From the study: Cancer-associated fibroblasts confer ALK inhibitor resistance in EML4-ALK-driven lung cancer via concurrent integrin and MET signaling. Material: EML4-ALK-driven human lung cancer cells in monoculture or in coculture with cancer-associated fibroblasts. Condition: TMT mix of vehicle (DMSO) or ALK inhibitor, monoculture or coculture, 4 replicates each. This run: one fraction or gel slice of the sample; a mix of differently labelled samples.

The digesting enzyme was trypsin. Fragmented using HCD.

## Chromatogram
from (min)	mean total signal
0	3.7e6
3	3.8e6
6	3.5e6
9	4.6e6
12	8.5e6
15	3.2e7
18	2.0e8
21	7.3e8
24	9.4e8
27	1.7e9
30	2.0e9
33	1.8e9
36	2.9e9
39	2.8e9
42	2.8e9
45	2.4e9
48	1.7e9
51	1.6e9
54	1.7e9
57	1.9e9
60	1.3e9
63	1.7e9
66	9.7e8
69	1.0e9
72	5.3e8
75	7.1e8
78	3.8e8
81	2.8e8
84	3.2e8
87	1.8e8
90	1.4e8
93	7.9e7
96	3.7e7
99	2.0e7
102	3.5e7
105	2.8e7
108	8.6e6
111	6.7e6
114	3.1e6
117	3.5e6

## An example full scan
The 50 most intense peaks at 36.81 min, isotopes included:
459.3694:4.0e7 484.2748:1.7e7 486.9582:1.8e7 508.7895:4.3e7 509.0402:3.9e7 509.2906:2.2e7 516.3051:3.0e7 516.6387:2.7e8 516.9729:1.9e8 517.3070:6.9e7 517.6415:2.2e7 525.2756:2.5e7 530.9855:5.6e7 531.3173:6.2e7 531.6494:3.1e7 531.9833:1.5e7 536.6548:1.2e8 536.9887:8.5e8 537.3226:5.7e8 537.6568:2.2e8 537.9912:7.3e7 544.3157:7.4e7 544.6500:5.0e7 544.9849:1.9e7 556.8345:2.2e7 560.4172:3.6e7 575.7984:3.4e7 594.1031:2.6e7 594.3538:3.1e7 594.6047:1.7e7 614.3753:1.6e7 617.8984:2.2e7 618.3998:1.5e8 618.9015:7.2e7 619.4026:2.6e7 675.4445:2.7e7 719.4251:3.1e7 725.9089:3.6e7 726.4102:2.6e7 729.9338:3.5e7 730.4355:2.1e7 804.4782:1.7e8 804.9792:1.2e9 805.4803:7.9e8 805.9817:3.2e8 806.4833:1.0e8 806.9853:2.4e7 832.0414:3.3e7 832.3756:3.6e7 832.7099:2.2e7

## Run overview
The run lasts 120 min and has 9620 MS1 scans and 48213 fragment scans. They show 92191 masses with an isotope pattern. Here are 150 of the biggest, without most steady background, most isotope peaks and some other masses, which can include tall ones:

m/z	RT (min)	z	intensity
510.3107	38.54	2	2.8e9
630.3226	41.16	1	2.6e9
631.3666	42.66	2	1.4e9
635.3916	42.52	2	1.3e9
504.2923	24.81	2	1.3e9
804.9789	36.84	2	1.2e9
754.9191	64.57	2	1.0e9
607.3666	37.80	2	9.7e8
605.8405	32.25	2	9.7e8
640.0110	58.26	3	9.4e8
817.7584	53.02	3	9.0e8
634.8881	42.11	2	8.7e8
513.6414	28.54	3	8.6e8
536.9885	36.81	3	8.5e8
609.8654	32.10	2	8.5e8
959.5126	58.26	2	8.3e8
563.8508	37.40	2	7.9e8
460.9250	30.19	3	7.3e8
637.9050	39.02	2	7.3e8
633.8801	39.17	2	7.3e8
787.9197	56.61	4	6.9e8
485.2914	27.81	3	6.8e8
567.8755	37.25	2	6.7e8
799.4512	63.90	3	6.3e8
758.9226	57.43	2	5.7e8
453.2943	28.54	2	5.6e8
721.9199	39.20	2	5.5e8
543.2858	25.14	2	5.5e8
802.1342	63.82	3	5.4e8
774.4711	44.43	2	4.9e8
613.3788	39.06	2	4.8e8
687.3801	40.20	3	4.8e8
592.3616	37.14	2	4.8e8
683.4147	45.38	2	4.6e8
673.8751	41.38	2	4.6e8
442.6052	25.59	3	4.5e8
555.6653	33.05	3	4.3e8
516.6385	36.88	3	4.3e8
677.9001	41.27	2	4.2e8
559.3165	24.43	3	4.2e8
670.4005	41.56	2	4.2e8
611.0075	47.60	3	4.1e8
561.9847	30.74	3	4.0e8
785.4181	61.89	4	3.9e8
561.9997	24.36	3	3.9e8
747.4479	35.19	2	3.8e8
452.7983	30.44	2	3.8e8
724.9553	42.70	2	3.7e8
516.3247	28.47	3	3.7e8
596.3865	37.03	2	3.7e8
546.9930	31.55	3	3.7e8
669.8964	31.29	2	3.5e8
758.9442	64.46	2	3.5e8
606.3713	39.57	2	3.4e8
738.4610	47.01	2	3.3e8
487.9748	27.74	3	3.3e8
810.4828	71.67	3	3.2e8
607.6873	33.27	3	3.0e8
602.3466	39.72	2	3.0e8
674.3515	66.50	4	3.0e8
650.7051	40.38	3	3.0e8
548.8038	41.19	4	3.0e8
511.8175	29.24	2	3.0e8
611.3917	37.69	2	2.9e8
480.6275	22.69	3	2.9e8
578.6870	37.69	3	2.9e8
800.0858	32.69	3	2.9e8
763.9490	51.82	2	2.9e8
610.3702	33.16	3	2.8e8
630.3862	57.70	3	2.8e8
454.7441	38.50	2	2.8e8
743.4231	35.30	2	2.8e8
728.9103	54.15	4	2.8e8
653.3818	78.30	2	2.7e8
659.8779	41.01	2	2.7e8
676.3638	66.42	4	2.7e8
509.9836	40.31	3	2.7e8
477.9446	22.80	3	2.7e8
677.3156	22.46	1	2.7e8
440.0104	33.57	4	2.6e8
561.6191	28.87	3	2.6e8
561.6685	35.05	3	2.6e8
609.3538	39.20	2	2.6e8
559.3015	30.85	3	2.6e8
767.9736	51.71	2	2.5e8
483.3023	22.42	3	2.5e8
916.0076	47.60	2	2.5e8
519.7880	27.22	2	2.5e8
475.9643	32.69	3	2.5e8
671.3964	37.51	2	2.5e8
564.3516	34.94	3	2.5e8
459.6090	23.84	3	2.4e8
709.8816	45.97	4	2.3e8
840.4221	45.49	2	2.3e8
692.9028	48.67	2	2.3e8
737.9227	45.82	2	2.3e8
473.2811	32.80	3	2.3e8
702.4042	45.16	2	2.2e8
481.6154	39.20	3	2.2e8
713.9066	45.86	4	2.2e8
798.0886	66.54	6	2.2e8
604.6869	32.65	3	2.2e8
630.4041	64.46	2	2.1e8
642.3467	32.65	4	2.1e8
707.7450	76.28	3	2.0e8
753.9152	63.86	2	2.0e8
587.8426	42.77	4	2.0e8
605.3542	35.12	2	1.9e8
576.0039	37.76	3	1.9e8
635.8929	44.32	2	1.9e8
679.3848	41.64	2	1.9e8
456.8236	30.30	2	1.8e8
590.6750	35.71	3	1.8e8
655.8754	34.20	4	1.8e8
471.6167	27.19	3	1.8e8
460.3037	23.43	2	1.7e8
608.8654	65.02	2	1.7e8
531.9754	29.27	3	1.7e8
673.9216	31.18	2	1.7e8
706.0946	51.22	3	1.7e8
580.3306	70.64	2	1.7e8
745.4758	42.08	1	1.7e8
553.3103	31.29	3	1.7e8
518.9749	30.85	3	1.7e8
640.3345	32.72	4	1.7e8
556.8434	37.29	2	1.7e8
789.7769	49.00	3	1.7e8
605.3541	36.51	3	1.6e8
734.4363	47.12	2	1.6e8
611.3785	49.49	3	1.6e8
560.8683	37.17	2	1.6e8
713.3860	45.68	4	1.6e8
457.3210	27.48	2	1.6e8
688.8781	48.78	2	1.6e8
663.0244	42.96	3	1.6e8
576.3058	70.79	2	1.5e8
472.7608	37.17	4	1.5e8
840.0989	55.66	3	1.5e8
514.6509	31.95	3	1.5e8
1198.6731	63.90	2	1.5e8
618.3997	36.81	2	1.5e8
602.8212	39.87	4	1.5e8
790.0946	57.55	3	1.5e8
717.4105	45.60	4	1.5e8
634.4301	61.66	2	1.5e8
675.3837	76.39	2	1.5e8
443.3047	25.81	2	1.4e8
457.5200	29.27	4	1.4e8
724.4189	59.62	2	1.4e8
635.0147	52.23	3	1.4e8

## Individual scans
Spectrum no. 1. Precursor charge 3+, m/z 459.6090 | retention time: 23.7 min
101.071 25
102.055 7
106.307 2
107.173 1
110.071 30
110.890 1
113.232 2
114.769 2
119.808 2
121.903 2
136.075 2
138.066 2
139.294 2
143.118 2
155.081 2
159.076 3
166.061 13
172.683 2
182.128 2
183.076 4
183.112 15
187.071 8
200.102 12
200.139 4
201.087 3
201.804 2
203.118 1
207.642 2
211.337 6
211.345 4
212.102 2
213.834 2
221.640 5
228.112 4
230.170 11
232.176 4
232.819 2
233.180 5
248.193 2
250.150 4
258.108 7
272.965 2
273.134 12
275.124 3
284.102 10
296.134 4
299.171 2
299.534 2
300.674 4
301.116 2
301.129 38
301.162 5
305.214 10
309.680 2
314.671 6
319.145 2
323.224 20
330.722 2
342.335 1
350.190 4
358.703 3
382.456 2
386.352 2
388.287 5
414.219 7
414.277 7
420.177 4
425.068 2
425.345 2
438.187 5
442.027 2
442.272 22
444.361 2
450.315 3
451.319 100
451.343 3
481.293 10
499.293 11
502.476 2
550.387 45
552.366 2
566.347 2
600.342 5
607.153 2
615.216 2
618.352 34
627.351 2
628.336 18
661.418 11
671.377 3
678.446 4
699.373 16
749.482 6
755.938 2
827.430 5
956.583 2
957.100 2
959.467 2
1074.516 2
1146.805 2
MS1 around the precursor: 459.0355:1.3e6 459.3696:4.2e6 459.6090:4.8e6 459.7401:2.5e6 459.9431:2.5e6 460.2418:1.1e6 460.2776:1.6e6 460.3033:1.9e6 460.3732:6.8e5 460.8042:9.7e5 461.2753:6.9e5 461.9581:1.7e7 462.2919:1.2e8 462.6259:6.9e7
Peak assignments: y1 (451.319); y2 (550.387); y3 (678.446); y4 (749.482); b1 (442.272); b1 2+ (221.640); b2 (499.293); b2 2+ (250.150); b3 (628.336); b3 2+ (314.671); b4 (699.373); b4 2+ (350.190); b5 (827.430); b5 2+ (414.219); y3-NH3 (661.418); a1 (414.277); a3 (600.342); a4 (671.377); int(GE-CO) (159.076); int(EA-H2O) (183.076); int(GE) (187.071); int(AQ) (200.102); int(EA) (201.087); int(GEA) (258.108); int(AQV) (299.171); imm Q (101.071); imm E (102.055); imm H (110.071); intact tag (305.214)
Peptide call: (tmtpro)-HGEAQVK(tmtpro)
How sure: 99%

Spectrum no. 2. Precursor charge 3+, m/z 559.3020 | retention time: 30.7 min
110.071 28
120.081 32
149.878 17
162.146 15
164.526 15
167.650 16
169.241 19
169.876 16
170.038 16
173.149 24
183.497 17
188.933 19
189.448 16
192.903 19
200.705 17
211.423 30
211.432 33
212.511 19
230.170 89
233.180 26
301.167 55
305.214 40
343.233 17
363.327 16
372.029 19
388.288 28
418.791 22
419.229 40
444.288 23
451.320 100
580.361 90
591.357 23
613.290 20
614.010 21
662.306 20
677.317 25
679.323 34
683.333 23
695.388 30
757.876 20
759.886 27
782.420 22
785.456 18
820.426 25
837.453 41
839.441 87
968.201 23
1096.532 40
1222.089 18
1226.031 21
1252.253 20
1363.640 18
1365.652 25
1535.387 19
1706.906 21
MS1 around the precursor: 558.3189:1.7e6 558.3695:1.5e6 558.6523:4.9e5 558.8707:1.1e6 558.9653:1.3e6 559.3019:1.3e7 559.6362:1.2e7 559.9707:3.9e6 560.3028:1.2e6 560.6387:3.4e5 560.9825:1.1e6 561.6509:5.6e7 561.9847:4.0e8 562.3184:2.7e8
Peak assignments: y1 (451.320); y2 (580.361); y3 (695.388); y4 (782.420); y5 (839.441); b4 (837.453); b4 2+ (419.229); b7 (1096.532); b8 2+ (613.290); b2-NH3 (591.357); b4-NH3 (820.426); imm F (120.081); intact tag (305.214)
Peptide call: (tmtpro)-RFNDGSDEK(tmtpro)
How sure: 98%

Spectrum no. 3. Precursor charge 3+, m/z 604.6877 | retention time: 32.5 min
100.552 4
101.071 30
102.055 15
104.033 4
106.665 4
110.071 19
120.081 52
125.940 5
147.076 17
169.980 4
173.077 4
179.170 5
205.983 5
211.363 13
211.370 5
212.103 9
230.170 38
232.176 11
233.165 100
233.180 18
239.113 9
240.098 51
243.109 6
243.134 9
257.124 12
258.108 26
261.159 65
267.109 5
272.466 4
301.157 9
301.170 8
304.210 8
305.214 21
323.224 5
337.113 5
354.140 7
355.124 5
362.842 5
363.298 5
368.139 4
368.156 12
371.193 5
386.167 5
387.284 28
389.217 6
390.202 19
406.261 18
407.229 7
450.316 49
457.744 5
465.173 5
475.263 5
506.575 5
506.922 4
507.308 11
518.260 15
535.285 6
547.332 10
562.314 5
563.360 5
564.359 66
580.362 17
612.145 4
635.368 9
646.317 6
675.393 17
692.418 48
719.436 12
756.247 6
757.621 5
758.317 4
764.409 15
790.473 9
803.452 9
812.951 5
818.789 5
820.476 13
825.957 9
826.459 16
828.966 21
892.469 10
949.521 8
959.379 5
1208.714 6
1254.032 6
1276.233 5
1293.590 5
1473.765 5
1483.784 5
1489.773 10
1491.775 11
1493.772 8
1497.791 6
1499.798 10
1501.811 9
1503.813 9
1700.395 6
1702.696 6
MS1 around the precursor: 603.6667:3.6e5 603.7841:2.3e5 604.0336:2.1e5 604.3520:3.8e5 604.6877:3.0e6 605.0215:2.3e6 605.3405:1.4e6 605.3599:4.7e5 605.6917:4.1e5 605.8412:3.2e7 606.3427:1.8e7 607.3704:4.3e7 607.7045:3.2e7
Peak assignments: y2 (580.362); b1 (406.261); b2 (507.308); b3 (635.368); b4 (764.409); b5 (892.469); y3-NH3 (719.436); y4-NH3 (790.473); imm Q (101.071); imm E (102.055); intact tag (305.214)
Peptide call: (tmtpro)-TTQEQLAREK(tmtpro)
How sure: 90%

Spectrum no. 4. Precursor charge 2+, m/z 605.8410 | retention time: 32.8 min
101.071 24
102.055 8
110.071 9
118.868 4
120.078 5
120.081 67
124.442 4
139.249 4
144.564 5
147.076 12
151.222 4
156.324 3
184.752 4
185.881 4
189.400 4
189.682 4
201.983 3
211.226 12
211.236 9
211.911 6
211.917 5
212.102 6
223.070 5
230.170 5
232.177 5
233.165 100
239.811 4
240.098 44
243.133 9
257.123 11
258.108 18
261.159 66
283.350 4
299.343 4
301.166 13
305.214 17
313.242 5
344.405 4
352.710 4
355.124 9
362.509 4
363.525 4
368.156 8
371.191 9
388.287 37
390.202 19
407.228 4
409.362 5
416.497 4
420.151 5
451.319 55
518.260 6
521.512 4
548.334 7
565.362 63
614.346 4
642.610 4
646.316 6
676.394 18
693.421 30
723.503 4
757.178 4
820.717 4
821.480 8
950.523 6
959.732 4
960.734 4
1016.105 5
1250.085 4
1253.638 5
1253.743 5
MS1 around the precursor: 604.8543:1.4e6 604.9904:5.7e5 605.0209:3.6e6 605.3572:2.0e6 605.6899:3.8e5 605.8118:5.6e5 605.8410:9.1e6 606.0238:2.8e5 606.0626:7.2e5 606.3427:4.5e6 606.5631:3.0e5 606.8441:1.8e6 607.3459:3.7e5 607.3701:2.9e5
Peak assignments: y1 (451.319); y2 (565.362); y3 (693.421); y4 (821.480); y5 (950.523); b2 (261.159); b3 (390.202); b4 (518.260); b5 (646.316); y2-NH3 (548.334); y3-NH3 (676.394); a2 (233.165); int(EQ-H2O) (240.098); int(LE) (243.133); int(QQ) (257.123); int(EQ) (258.108); int(LEQ) (371.191); imm Q (101.071); imm E (102.055); imm F (120.081); intact tag (305.214)
Peptide call: FLEQQNK(tmtpro)
How sure: 95%

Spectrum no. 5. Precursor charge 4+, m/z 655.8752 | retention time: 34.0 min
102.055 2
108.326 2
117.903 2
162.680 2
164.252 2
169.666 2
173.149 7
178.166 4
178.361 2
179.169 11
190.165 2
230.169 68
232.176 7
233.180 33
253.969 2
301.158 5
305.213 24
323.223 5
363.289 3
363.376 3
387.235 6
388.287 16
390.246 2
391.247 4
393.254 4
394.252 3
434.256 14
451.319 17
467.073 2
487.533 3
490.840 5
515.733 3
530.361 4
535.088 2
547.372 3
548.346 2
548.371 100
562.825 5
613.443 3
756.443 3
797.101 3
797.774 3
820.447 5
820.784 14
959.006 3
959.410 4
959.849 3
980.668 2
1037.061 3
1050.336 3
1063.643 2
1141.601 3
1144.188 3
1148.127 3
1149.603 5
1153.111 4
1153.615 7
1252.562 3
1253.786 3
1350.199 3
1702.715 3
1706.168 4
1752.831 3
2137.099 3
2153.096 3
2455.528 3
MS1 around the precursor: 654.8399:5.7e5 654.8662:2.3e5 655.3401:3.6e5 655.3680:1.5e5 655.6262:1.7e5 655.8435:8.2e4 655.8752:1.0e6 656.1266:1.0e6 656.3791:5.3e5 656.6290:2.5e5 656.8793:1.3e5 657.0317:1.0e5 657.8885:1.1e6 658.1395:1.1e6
Peak assignments: y1 (451.319); y2 (548.371); y3 (980.668); y3 2+ (490.840); b1 (434.256); b4 2+ (562.825); b9 2+ (1037.061); y2-H2O (530.361); imm E (102.055); intact tag (305.213)
Peptide call: (tmtpro)-EK(tmtpro)EEEEEEK(tmtpro)PK(tmtpro)
How sure: 99%

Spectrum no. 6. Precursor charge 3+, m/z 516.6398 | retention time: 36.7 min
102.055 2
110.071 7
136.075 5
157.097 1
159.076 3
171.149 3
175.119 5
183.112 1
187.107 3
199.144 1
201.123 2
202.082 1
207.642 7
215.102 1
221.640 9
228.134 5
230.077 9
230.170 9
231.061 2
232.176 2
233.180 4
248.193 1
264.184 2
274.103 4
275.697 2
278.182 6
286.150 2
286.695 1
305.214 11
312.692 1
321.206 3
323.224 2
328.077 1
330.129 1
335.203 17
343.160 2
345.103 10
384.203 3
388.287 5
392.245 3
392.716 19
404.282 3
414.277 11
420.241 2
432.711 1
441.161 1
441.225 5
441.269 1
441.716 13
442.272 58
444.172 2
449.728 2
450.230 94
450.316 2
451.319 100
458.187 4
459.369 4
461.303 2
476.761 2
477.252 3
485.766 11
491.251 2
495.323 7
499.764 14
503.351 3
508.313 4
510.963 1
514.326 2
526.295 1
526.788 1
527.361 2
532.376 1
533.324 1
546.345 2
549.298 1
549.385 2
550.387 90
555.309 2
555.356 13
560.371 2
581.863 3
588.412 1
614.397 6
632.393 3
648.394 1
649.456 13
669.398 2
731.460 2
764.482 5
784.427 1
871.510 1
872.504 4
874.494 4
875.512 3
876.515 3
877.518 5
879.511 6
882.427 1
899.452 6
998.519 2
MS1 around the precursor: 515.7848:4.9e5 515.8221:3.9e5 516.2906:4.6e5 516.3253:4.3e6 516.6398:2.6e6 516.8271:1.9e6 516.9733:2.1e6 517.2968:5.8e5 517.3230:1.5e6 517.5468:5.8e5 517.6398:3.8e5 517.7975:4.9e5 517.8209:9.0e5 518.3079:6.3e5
Peak assignments: y1 (451.319); y2 (550.387); y2 2+ (275.697); y3 (649.456); y4 (764.482); y5 (879.511); b1 (442.272); b1 2+ (221.640); b2 (555.356); b2 2+ (278.182); b3 (669.398); b3 2+ (335.203); b4 (784.427); b4 2+ (392.716); b5 (899.452); b5 2+ (450.230); b6 (998.519); b6 2+ (499.764); b7 2+ (549.298); y2-H2O (532.376); b4-NH3 2+ (384.203); b5-NH3 (882.427); b5-H2O 2+ (441.225); b5-NH3 2+ (441.716); b6-NH3 2+ (491.251); a1 (414.277); a2 (527.361); prec-NH3 3+ (510.963); int(VV-CO) (171.149); int(DV-CO) (187.107); int(VV) (199.144); int(ND-CO) (202.082); int(DV) (215.102); int(LN) (228.134); int(ND) (230.077); int(DD) (231.061); int(DDV) (330.129); int(LND) (343.160); int(NDD) (345.103); int(NDDV) (444.172); int(LNDD) (458.187); imm H (110.071); intact tag (305.214)
Peptide call: (tmtpro)-HLNDDVVK(tmtpro)
How sure: 99%

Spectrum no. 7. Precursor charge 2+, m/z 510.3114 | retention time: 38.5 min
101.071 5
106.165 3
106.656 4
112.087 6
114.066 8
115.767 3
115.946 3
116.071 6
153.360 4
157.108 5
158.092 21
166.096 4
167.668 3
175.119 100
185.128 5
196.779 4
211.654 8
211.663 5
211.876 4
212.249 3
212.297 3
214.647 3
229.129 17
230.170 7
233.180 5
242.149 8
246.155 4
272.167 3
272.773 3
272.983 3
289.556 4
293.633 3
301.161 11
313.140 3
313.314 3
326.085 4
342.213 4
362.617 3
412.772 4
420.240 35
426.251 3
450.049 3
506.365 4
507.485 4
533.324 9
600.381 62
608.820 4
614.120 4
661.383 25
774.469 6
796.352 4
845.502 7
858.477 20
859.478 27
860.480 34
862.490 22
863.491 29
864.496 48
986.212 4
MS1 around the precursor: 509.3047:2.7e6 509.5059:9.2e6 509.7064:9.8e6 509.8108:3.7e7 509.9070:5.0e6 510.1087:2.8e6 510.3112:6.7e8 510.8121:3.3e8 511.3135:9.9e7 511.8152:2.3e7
Peak assignments: y1 (175.119); y2 (246.155); y6 (600.381); b1 (420.240); b2 (533.324); b4 (661.383); b5 (774.469); b6 (845.502); y1-H2O (157.108); y1-NH3 (158.092); y2-NH3 (229.129); y3-NH3 (342.213); int(AI) (185.128); int(IGA) (242.149); imm R-NH3 (112.087)
Peptide call: (tmtpro)-DIGAIAR
How sure: 45%
Other candidates: (tmtpro)-DLGALAR, 45%

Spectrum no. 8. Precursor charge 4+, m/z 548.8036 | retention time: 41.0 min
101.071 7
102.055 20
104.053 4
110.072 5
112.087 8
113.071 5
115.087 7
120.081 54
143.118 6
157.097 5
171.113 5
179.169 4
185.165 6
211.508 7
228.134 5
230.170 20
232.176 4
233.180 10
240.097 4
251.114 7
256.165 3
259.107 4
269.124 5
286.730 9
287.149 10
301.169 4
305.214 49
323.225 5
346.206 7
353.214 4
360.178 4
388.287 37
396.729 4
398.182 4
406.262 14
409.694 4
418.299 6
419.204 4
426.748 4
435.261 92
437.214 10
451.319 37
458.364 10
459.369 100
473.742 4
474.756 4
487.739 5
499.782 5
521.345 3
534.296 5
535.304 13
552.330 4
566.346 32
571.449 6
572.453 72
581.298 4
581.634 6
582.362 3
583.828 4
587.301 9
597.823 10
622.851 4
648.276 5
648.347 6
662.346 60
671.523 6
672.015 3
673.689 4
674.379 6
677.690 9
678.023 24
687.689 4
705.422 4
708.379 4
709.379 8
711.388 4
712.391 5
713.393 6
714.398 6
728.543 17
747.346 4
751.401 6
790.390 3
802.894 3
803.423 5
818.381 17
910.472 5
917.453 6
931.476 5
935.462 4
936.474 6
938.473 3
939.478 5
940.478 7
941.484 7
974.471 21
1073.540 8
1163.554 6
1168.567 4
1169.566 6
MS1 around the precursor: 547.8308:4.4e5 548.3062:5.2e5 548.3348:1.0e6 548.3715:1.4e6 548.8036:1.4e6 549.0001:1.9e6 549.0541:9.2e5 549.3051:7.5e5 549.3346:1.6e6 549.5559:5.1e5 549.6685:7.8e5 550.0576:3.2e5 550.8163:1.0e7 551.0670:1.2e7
Peak assignments: y1 (451.319); y2 (566.346); y4 2+ (435.261); y5 2+ (499.782); y7 2+ (622.851); y9 2+ (751.401); b1 (406.262); b2 (535.304); b3 2+ (346.206); b5 2+ (474.756); b7 2+ (597.823); b8 2+ (662.346); b11 3+ (581.298); y3-NH3 (705.422); y3-NH3 2+ (353.214); y4-NH3 2+ (426.748); b3-NH3 (674.379); b4-NH3 (803.423); b5-NH3 (931.476); int(FRD) (419.204); imm Q (101.071); imm E (102.055); imm R-NH3 (112.087); imm F (120.081); intact tag (305.214); b11 3+ 13C (581.634)
Peptide call: (tmtpro)-TEREQFVEFRDK(tmtpro)
How sure: 99%

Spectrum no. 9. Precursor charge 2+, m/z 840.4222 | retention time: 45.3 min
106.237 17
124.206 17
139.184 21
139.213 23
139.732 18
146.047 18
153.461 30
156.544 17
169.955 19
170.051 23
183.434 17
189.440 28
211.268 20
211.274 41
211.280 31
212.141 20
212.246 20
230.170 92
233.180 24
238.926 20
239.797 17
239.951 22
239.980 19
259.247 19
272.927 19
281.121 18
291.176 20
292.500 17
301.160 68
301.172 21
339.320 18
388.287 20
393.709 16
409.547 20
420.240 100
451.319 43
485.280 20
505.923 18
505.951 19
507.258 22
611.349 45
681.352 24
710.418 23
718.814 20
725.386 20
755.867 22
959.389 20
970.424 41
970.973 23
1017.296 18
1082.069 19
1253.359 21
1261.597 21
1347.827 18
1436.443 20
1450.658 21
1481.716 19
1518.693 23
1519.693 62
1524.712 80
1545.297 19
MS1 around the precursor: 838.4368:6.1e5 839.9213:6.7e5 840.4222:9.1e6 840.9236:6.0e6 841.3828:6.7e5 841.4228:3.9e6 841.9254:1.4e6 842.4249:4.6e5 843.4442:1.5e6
Peak assignments: y1 (451.319); y2 (611.349); y3 (710.418); b1 (420.240); b4 (681.352); b6 (970.424)
Peptide call: (tmtpro)-DGGFC(cam)EVC(cam)K(tmtpro)
How sure: 99%

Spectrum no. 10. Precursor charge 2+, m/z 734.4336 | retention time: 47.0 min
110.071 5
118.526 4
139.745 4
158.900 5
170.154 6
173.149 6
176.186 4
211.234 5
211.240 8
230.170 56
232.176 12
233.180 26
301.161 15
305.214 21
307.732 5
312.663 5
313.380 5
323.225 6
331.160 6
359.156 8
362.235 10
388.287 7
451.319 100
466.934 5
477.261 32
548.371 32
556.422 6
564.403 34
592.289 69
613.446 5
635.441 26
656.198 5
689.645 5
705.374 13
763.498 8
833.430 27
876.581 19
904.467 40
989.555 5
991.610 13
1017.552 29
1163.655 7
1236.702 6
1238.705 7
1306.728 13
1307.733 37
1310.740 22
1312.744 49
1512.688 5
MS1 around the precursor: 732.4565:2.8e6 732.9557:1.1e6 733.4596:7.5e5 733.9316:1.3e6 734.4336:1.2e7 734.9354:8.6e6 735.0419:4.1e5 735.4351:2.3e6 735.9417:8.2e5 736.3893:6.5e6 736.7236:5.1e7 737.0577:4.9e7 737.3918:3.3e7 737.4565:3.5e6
Peak assignments: y1 (451.319); y2 (564.403); y3 (635.441); y4 (763.498); y5 (876.581); y6 (991.610); b1 (362.235); b2 (477.261); b3 (592.289); b4 (705.374); b5 (833.430); b6 (904.467); b7 (1017.552); a7 (989.555); intact tag (305.214)
Peptide call: (tmtpro)-GDDLQAIK(tmtpro)
How sure: 99%

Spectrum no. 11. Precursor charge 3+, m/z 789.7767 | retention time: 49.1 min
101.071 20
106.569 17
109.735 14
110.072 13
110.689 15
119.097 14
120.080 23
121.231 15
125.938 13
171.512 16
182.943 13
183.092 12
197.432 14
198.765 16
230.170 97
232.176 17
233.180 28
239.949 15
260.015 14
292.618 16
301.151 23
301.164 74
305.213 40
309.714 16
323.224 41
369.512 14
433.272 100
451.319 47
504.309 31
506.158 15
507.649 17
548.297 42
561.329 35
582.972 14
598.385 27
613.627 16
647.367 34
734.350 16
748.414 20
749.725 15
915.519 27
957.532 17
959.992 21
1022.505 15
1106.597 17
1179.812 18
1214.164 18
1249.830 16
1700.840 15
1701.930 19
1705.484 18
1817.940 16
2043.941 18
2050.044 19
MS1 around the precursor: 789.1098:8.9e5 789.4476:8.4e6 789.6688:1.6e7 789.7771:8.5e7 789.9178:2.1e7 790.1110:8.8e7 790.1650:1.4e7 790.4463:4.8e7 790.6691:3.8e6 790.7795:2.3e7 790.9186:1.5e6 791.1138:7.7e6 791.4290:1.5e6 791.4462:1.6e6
Peak assignments: y1 (451.319); y2 (598.385); b1 (433.272); b2 (504.309); b3 (561.329); b7 (915.519); imm Q (101.071); imm F (120.080); intact tag (305.213)
Peptide call: (tmtpro)-QAGPASVPLRTEEEFK(tmtpro)
How sure: 90%

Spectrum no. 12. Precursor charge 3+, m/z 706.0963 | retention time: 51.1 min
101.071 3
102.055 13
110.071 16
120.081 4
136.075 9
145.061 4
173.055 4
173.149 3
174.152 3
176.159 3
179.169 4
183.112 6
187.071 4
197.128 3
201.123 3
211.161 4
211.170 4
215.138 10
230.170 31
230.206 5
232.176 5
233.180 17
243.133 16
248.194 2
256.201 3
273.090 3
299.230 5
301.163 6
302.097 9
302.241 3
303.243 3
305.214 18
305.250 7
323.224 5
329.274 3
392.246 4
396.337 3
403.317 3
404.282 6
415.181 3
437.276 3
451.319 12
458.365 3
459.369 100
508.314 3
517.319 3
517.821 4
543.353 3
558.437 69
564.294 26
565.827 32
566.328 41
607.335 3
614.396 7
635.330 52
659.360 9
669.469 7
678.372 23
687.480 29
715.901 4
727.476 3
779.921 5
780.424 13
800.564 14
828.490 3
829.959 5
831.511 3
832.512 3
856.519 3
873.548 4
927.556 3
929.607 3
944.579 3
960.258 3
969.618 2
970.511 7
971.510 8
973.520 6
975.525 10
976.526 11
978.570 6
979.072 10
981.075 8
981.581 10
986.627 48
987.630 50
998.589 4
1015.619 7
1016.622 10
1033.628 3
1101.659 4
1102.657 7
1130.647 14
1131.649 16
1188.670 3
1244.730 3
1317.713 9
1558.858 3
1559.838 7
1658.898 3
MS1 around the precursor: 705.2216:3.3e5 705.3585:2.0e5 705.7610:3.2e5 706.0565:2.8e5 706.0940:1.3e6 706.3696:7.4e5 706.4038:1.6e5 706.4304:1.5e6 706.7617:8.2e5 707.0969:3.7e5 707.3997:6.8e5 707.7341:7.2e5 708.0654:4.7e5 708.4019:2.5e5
Peak assignments: y1 (451.319); y7 (1130.647); y7 2+ (565.827); b1 (404.282); b7 (986.627); imm Q (101.071); imm E (102.055); imm H (110.071); intact tag (305.214); y7 2+ 13C (566.328); b7 13C (987.630); y7 13C (1131.649)
Peptide call: (tmtpro)-VAVEAVIQSHLDVK(tmtpro)
How sure: 30%

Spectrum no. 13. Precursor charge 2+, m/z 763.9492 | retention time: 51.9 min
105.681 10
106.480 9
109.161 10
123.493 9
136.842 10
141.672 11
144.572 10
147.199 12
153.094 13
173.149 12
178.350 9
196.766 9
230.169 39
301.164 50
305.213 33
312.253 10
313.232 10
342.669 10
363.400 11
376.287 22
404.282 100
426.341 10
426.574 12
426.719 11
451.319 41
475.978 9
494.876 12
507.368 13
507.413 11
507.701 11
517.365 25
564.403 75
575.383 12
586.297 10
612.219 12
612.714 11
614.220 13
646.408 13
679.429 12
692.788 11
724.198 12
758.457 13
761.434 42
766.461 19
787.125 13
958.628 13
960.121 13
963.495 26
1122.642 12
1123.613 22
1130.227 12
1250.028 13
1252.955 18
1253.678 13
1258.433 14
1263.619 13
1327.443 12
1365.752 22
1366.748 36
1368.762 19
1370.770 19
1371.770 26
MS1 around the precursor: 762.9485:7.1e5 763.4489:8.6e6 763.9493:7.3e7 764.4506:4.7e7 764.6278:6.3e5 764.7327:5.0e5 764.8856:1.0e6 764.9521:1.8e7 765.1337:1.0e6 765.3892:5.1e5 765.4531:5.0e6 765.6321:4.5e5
Peak assignments: y1 (451.319); y2 (564.403); y3 (679.429); y4 (766.461); y7 (1123.613); b1 (404.282); b2 (517.365); b3 (646.408); b4 (761.434); b6 (963.495); a1 (376.287); intact tag (305.213)
Peptide call: (tmtpro)-VLEDSDLK(tmtpro)
How sure: 99%

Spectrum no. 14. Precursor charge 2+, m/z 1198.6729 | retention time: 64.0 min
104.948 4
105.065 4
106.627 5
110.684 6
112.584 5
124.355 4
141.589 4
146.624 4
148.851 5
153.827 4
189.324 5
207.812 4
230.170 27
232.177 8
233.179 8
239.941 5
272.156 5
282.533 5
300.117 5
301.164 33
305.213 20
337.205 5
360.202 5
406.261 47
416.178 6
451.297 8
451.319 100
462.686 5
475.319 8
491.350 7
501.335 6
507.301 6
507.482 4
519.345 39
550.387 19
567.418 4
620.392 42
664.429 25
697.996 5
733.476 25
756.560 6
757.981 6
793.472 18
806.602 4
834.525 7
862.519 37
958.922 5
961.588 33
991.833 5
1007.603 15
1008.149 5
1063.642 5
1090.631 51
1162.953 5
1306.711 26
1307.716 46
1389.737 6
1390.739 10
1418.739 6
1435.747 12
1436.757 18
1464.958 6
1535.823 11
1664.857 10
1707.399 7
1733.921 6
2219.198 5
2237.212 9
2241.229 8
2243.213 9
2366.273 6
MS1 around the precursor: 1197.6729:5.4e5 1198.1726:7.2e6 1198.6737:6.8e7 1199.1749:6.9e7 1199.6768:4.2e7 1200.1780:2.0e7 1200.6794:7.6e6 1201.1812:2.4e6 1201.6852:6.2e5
Peak assignments: y1 (451.319); y2 (550.387); y3 (664.429); y4 (793.472); y6 (1007.603); y9 (1306.711); y10 (1435.747); b1 (406.261); b2 (519.345); b3 (620.392); b4 (733.476); b5 (862.519); b6 (961.588); b7 (1090.631); b10 (1389.737); y10-NH3 (1418.739); b2-H2O (501.335); a2 (491.350); a5 (834.525); int(PSD) (300.117); intact tag (305.213); b10 13C (1390.739); y10 13C (1436.757)
Peptide call: (tmtpro)-TITLEVEPSDTIENVK(tmtpro)
How sure: 99%

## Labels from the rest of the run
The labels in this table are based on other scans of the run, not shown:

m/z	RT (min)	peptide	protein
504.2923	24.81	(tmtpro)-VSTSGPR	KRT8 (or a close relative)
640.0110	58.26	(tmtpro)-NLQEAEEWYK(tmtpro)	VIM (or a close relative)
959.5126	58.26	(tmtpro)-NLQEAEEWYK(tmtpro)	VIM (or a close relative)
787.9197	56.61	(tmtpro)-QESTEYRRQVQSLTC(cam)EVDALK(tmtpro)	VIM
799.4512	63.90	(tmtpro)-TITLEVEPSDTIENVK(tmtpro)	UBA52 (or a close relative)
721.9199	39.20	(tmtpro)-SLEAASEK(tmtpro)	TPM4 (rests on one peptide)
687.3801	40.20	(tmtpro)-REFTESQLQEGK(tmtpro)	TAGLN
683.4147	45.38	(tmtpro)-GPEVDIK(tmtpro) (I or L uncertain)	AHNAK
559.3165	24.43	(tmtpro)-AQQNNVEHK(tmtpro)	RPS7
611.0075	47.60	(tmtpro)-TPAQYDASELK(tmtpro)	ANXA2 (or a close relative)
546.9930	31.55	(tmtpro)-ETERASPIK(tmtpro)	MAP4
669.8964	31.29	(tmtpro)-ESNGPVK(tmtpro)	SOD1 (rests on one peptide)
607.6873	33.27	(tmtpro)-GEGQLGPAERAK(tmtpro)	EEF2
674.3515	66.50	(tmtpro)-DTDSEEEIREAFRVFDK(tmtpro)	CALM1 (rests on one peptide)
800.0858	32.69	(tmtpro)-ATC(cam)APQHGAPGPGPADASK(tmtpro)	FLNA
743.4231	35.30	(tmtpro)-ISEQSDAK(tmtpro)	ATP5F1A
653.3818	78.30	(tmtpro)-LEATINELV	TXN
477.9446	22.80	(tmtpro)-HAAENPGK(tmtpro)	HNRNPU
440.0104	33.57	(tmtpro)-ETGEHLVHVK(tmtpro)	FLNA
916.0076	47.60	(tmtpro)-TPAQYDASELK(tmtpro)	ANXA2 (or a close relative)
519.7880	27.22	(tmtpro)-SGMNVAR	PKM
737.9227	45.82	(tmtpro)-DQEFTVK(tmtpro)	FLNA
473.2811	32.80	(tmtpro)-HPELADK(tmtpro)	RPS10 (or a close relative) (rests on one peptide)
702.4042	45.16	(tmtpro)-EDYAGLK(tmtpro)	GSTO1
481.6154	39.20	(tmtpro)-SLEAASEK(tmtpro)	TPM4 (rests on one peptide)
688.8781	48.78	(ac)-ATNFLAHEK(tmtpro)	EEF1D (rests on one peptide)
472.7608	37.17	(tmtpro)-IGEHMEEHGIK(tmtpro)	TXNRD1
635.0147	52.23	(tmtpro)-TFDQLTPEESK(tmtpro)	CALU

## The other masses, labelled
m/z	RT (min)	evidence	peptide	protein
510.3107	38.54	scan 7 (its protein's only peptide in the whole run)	(tmtpro)-DIGAIAR (I or L uncertain)	CXCR3 (or a close relative) (rests on one peptide)
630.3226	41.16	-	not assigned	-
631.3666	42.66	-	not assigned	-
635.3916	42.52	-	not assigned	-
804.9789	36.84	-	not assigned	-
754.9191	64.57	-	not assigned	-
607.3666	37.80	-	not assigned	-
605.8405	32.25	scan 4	FLEQQNK(tmtpro)	VIM (or a close relative)
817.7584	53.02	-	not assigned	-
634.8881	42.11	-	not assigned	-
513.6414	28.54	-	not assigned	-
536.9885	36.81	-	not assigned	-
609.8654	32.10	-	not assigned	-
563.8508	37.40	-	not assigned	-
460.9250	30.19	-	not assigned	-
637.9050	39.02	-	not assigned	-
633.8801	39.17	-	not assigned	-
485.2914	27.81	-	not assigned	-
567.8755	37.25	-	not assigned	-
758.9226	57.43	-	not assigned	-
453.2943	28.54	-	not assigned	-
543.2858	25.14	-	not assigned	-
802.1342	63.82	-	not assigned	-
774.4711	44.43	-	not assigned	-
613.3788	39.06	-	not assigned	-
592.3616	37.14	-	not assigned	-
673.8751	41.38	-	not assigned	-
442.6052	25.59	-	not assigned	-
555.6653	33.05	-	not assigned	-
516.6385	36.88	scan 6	(tmtpro)-HLNDDVVK(tmtpro)	CAV1
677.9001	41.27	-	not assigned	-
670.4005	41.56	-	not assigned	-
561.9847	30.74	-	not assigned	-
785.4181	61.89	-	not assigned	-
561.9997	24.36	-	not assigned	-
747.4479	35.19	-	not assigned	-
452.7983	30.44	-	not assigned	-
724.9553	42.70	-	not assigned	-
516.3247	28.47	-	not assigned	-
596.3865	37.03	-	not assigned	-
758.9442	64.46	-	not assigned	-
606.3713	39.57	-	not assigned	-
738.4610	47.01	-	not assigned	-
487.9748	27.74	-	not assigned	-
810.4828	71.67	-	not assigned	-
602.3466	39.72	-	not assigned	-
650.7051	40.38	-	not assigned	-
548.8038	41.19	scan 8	(tmtpro)-TEREQFVEFRDK(tmtpro)	CALU
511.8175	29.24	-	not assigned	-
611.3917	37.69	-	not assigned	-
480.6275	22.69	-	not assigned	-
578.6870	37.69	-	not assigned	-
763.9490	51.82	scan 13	(tmtpro)-VLEDSDLK(tmtpro)	HSPA5
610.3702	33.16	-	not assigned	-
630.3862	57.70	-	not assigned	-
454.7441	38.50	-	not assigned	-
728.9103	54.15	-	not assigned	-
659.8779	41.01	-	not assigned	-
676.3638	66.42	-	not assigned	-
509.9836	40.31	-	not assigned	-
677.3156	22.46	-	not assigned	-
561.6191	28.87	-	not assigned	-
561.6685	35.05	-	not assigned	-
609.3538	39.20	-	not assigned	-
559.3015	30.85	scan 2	(tmtpro)-RFNDGSDEK(tmtpro)	ATP5F1A
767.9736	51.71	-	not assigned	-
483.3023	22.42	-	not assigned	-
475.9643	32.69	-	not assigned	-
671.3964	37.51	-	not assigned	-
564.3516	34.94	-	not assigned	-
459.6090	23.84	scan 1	(tmtpro)-HGEAQVK(tmtpro)	PGAM1 (or a close relative)
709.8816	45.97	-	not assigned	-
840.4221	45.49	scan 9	(tmtpro)-DGGFC(cam)EVC(cam)K(tmtpro)	PSAP
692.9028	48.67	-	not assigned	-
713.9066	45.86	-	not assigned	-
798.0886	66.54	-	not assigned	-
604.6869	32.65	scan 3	(tmtpro)-TTQEQLAREK(tmtpro)	RRBP1
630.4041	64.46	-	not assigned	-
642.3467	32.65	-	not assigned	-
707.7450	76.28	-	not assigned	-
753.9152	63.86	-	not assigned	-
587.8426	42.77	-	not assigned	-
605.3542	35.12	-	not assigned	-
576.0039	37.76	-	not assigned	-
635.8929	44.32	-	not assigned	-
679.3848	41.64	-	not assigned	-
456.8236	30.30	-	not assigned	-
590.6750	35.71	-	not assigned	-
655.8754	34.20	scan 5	(tmtpro)-EK(tmtpro)EEEEEEK(tmtpro)PK(tmtpro)	CALD1
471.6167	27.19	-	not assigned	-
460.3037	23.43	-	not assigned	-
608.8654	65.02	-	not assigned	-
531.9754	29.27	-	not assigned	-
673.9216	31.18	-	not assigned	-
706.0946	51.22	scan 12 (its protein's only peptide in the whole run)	(tmtpro)-VAVEAVIQSHLDVK(tmtpro) (only a guess)	PALB2, if the peptide is right (rests on one peptide)
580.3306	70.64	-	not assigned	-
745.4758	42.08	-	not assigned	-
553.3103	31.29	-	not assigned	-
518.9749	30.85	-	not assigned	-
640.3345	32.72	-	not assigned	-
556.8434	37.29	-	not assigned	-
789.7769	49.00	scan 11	(tmtpro)-QAGPASVPLRTEEEFK(tmtpro)	PDIA3
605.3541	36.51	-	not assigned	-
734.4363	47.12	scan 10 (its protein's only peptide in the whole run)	(tmtpro)-GDDLQAIK(tmtpro)	HNRNPCL1 (or a close relative) (rests on one peptide)
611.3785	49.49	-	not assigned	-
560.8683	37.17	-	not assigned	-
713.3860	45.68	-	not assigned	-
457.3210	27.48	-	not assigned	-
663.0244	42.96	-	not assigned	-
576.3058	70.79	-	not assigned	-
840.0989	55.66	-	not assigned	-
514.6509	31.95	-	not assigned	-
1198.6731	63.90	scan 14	(tmtpro)-TITLEVEPSDTIENVK(tmtpro)	UBA52 (or a close relative)
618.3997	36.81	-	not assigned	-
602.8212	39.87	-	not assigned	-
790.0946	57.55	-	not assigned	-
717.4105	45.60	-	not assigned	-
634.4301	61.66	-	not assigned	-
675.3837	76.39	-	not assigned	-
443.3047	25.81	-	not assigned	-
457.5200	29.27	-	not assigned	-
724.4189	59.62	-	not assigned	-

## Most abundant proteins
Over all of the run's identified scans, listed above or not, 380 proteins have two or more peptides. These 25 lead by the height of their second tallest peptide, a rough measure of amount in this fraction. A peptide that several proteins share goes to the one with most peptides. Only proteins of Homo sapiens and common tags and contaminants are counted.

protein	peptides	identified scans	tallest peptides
Vimentin (VIM, P08670)	5	31	9.7e8 9.4e8 6.9e8
Neuroblast differentiation-associated protein AHNAK (AHNAK, Q09666)	27	57	4.6e8 4.3e8 1.7e8
Myosin-9 (MYH9, P35579)	13	39	5.6e8 3.5e8 1.3e8
Filamin-A (FLNA, P21333)	14	44	2.9e8 2.6e8 2.3e8
ATP synthase F(1) complex subunit alpha, mitochondrial (ATP5F1A, P25705)	3	5	2.8e8 2.6e8 2.2e6
Ribosome-binding protein 1 (RRBP1, Q9P2E9)	7	12	2.8e8 2.2e8 8.4e7
Brain acid soluble protein 1 (BASP1, P80723)	5	8	2.8e8 1.6e8 1.5e7
Calumenin (CALU, O43852)	3	7	3.0e8 1.4e8 4.1e6
Endoplasmic reticulum chaperone BiP (HSPA5, P11021)	5	15	2.9e8 1.2e8 2.2e7
Albumin (ALB, P02769, Bos taurus), a common contaminant	5	9	2.4e8 1.0e8 6.5e7
Protein disulfide-isomerase A3 (PDIA3, P30101)	2	9	1.7e8 9.5e7
Cytoskeleton-associated protein 4 (CKAP4, Q07065)	5	13	1.1e8 9.1e7 8.5e7
Rho GDP-dissociation inhibitor 1 (ARHGDIA, P52565)	3	6	8.6e7 6.4e7 2.1e7
UDP-glucose 6-dehydrogenase (UGDH, O60701)	3	5	1.3e8 5.8e7 1.8e7
Stathmin (STMN1, P16949) (or a close relative)	2	7	9.7e7 5.5e7
Glutamate dehydrogenase 1, mitochondrial (GLUD1, P00367)	8	15	1.1e8 5.4e7 4.4e7
Keratin, type II cytoskeletal 8 (KRT8, P05787)	3	3	1.3e9 5.4e7 3.0e6
Alpha-actinin-4 (ACTN4, O43707)	4	12	6.3e7 5.2e7 1.8e7
Stress-70 protein, mitochondrial (HSPA9, P38646)	3	5	1.2e8 5.0e7 1.8e6
Gelsolin (GSN, P06396)	3	4	1.1e8 4.9e7 2.7e7
Vinculin (VCL, P18206)	4	10	5.6e7 4.8e7 2.0e6
Keratin, type I cytoskeletal 18 (KRT18, P05783)	5	8	6.7e7 4.7e7 1.4e7
Microtubule-associated protein 4 (MAP4, P27816)	9	20	3.7e8 4.6e7 3.9e7
Elongation factor 2 (EEF2, P13639)	7	12	3.0e8 4.6e7 1.2e7
Annexin A2 (ANXA2, P07355)	3	7	4.1e8 4.4e7 1.1e7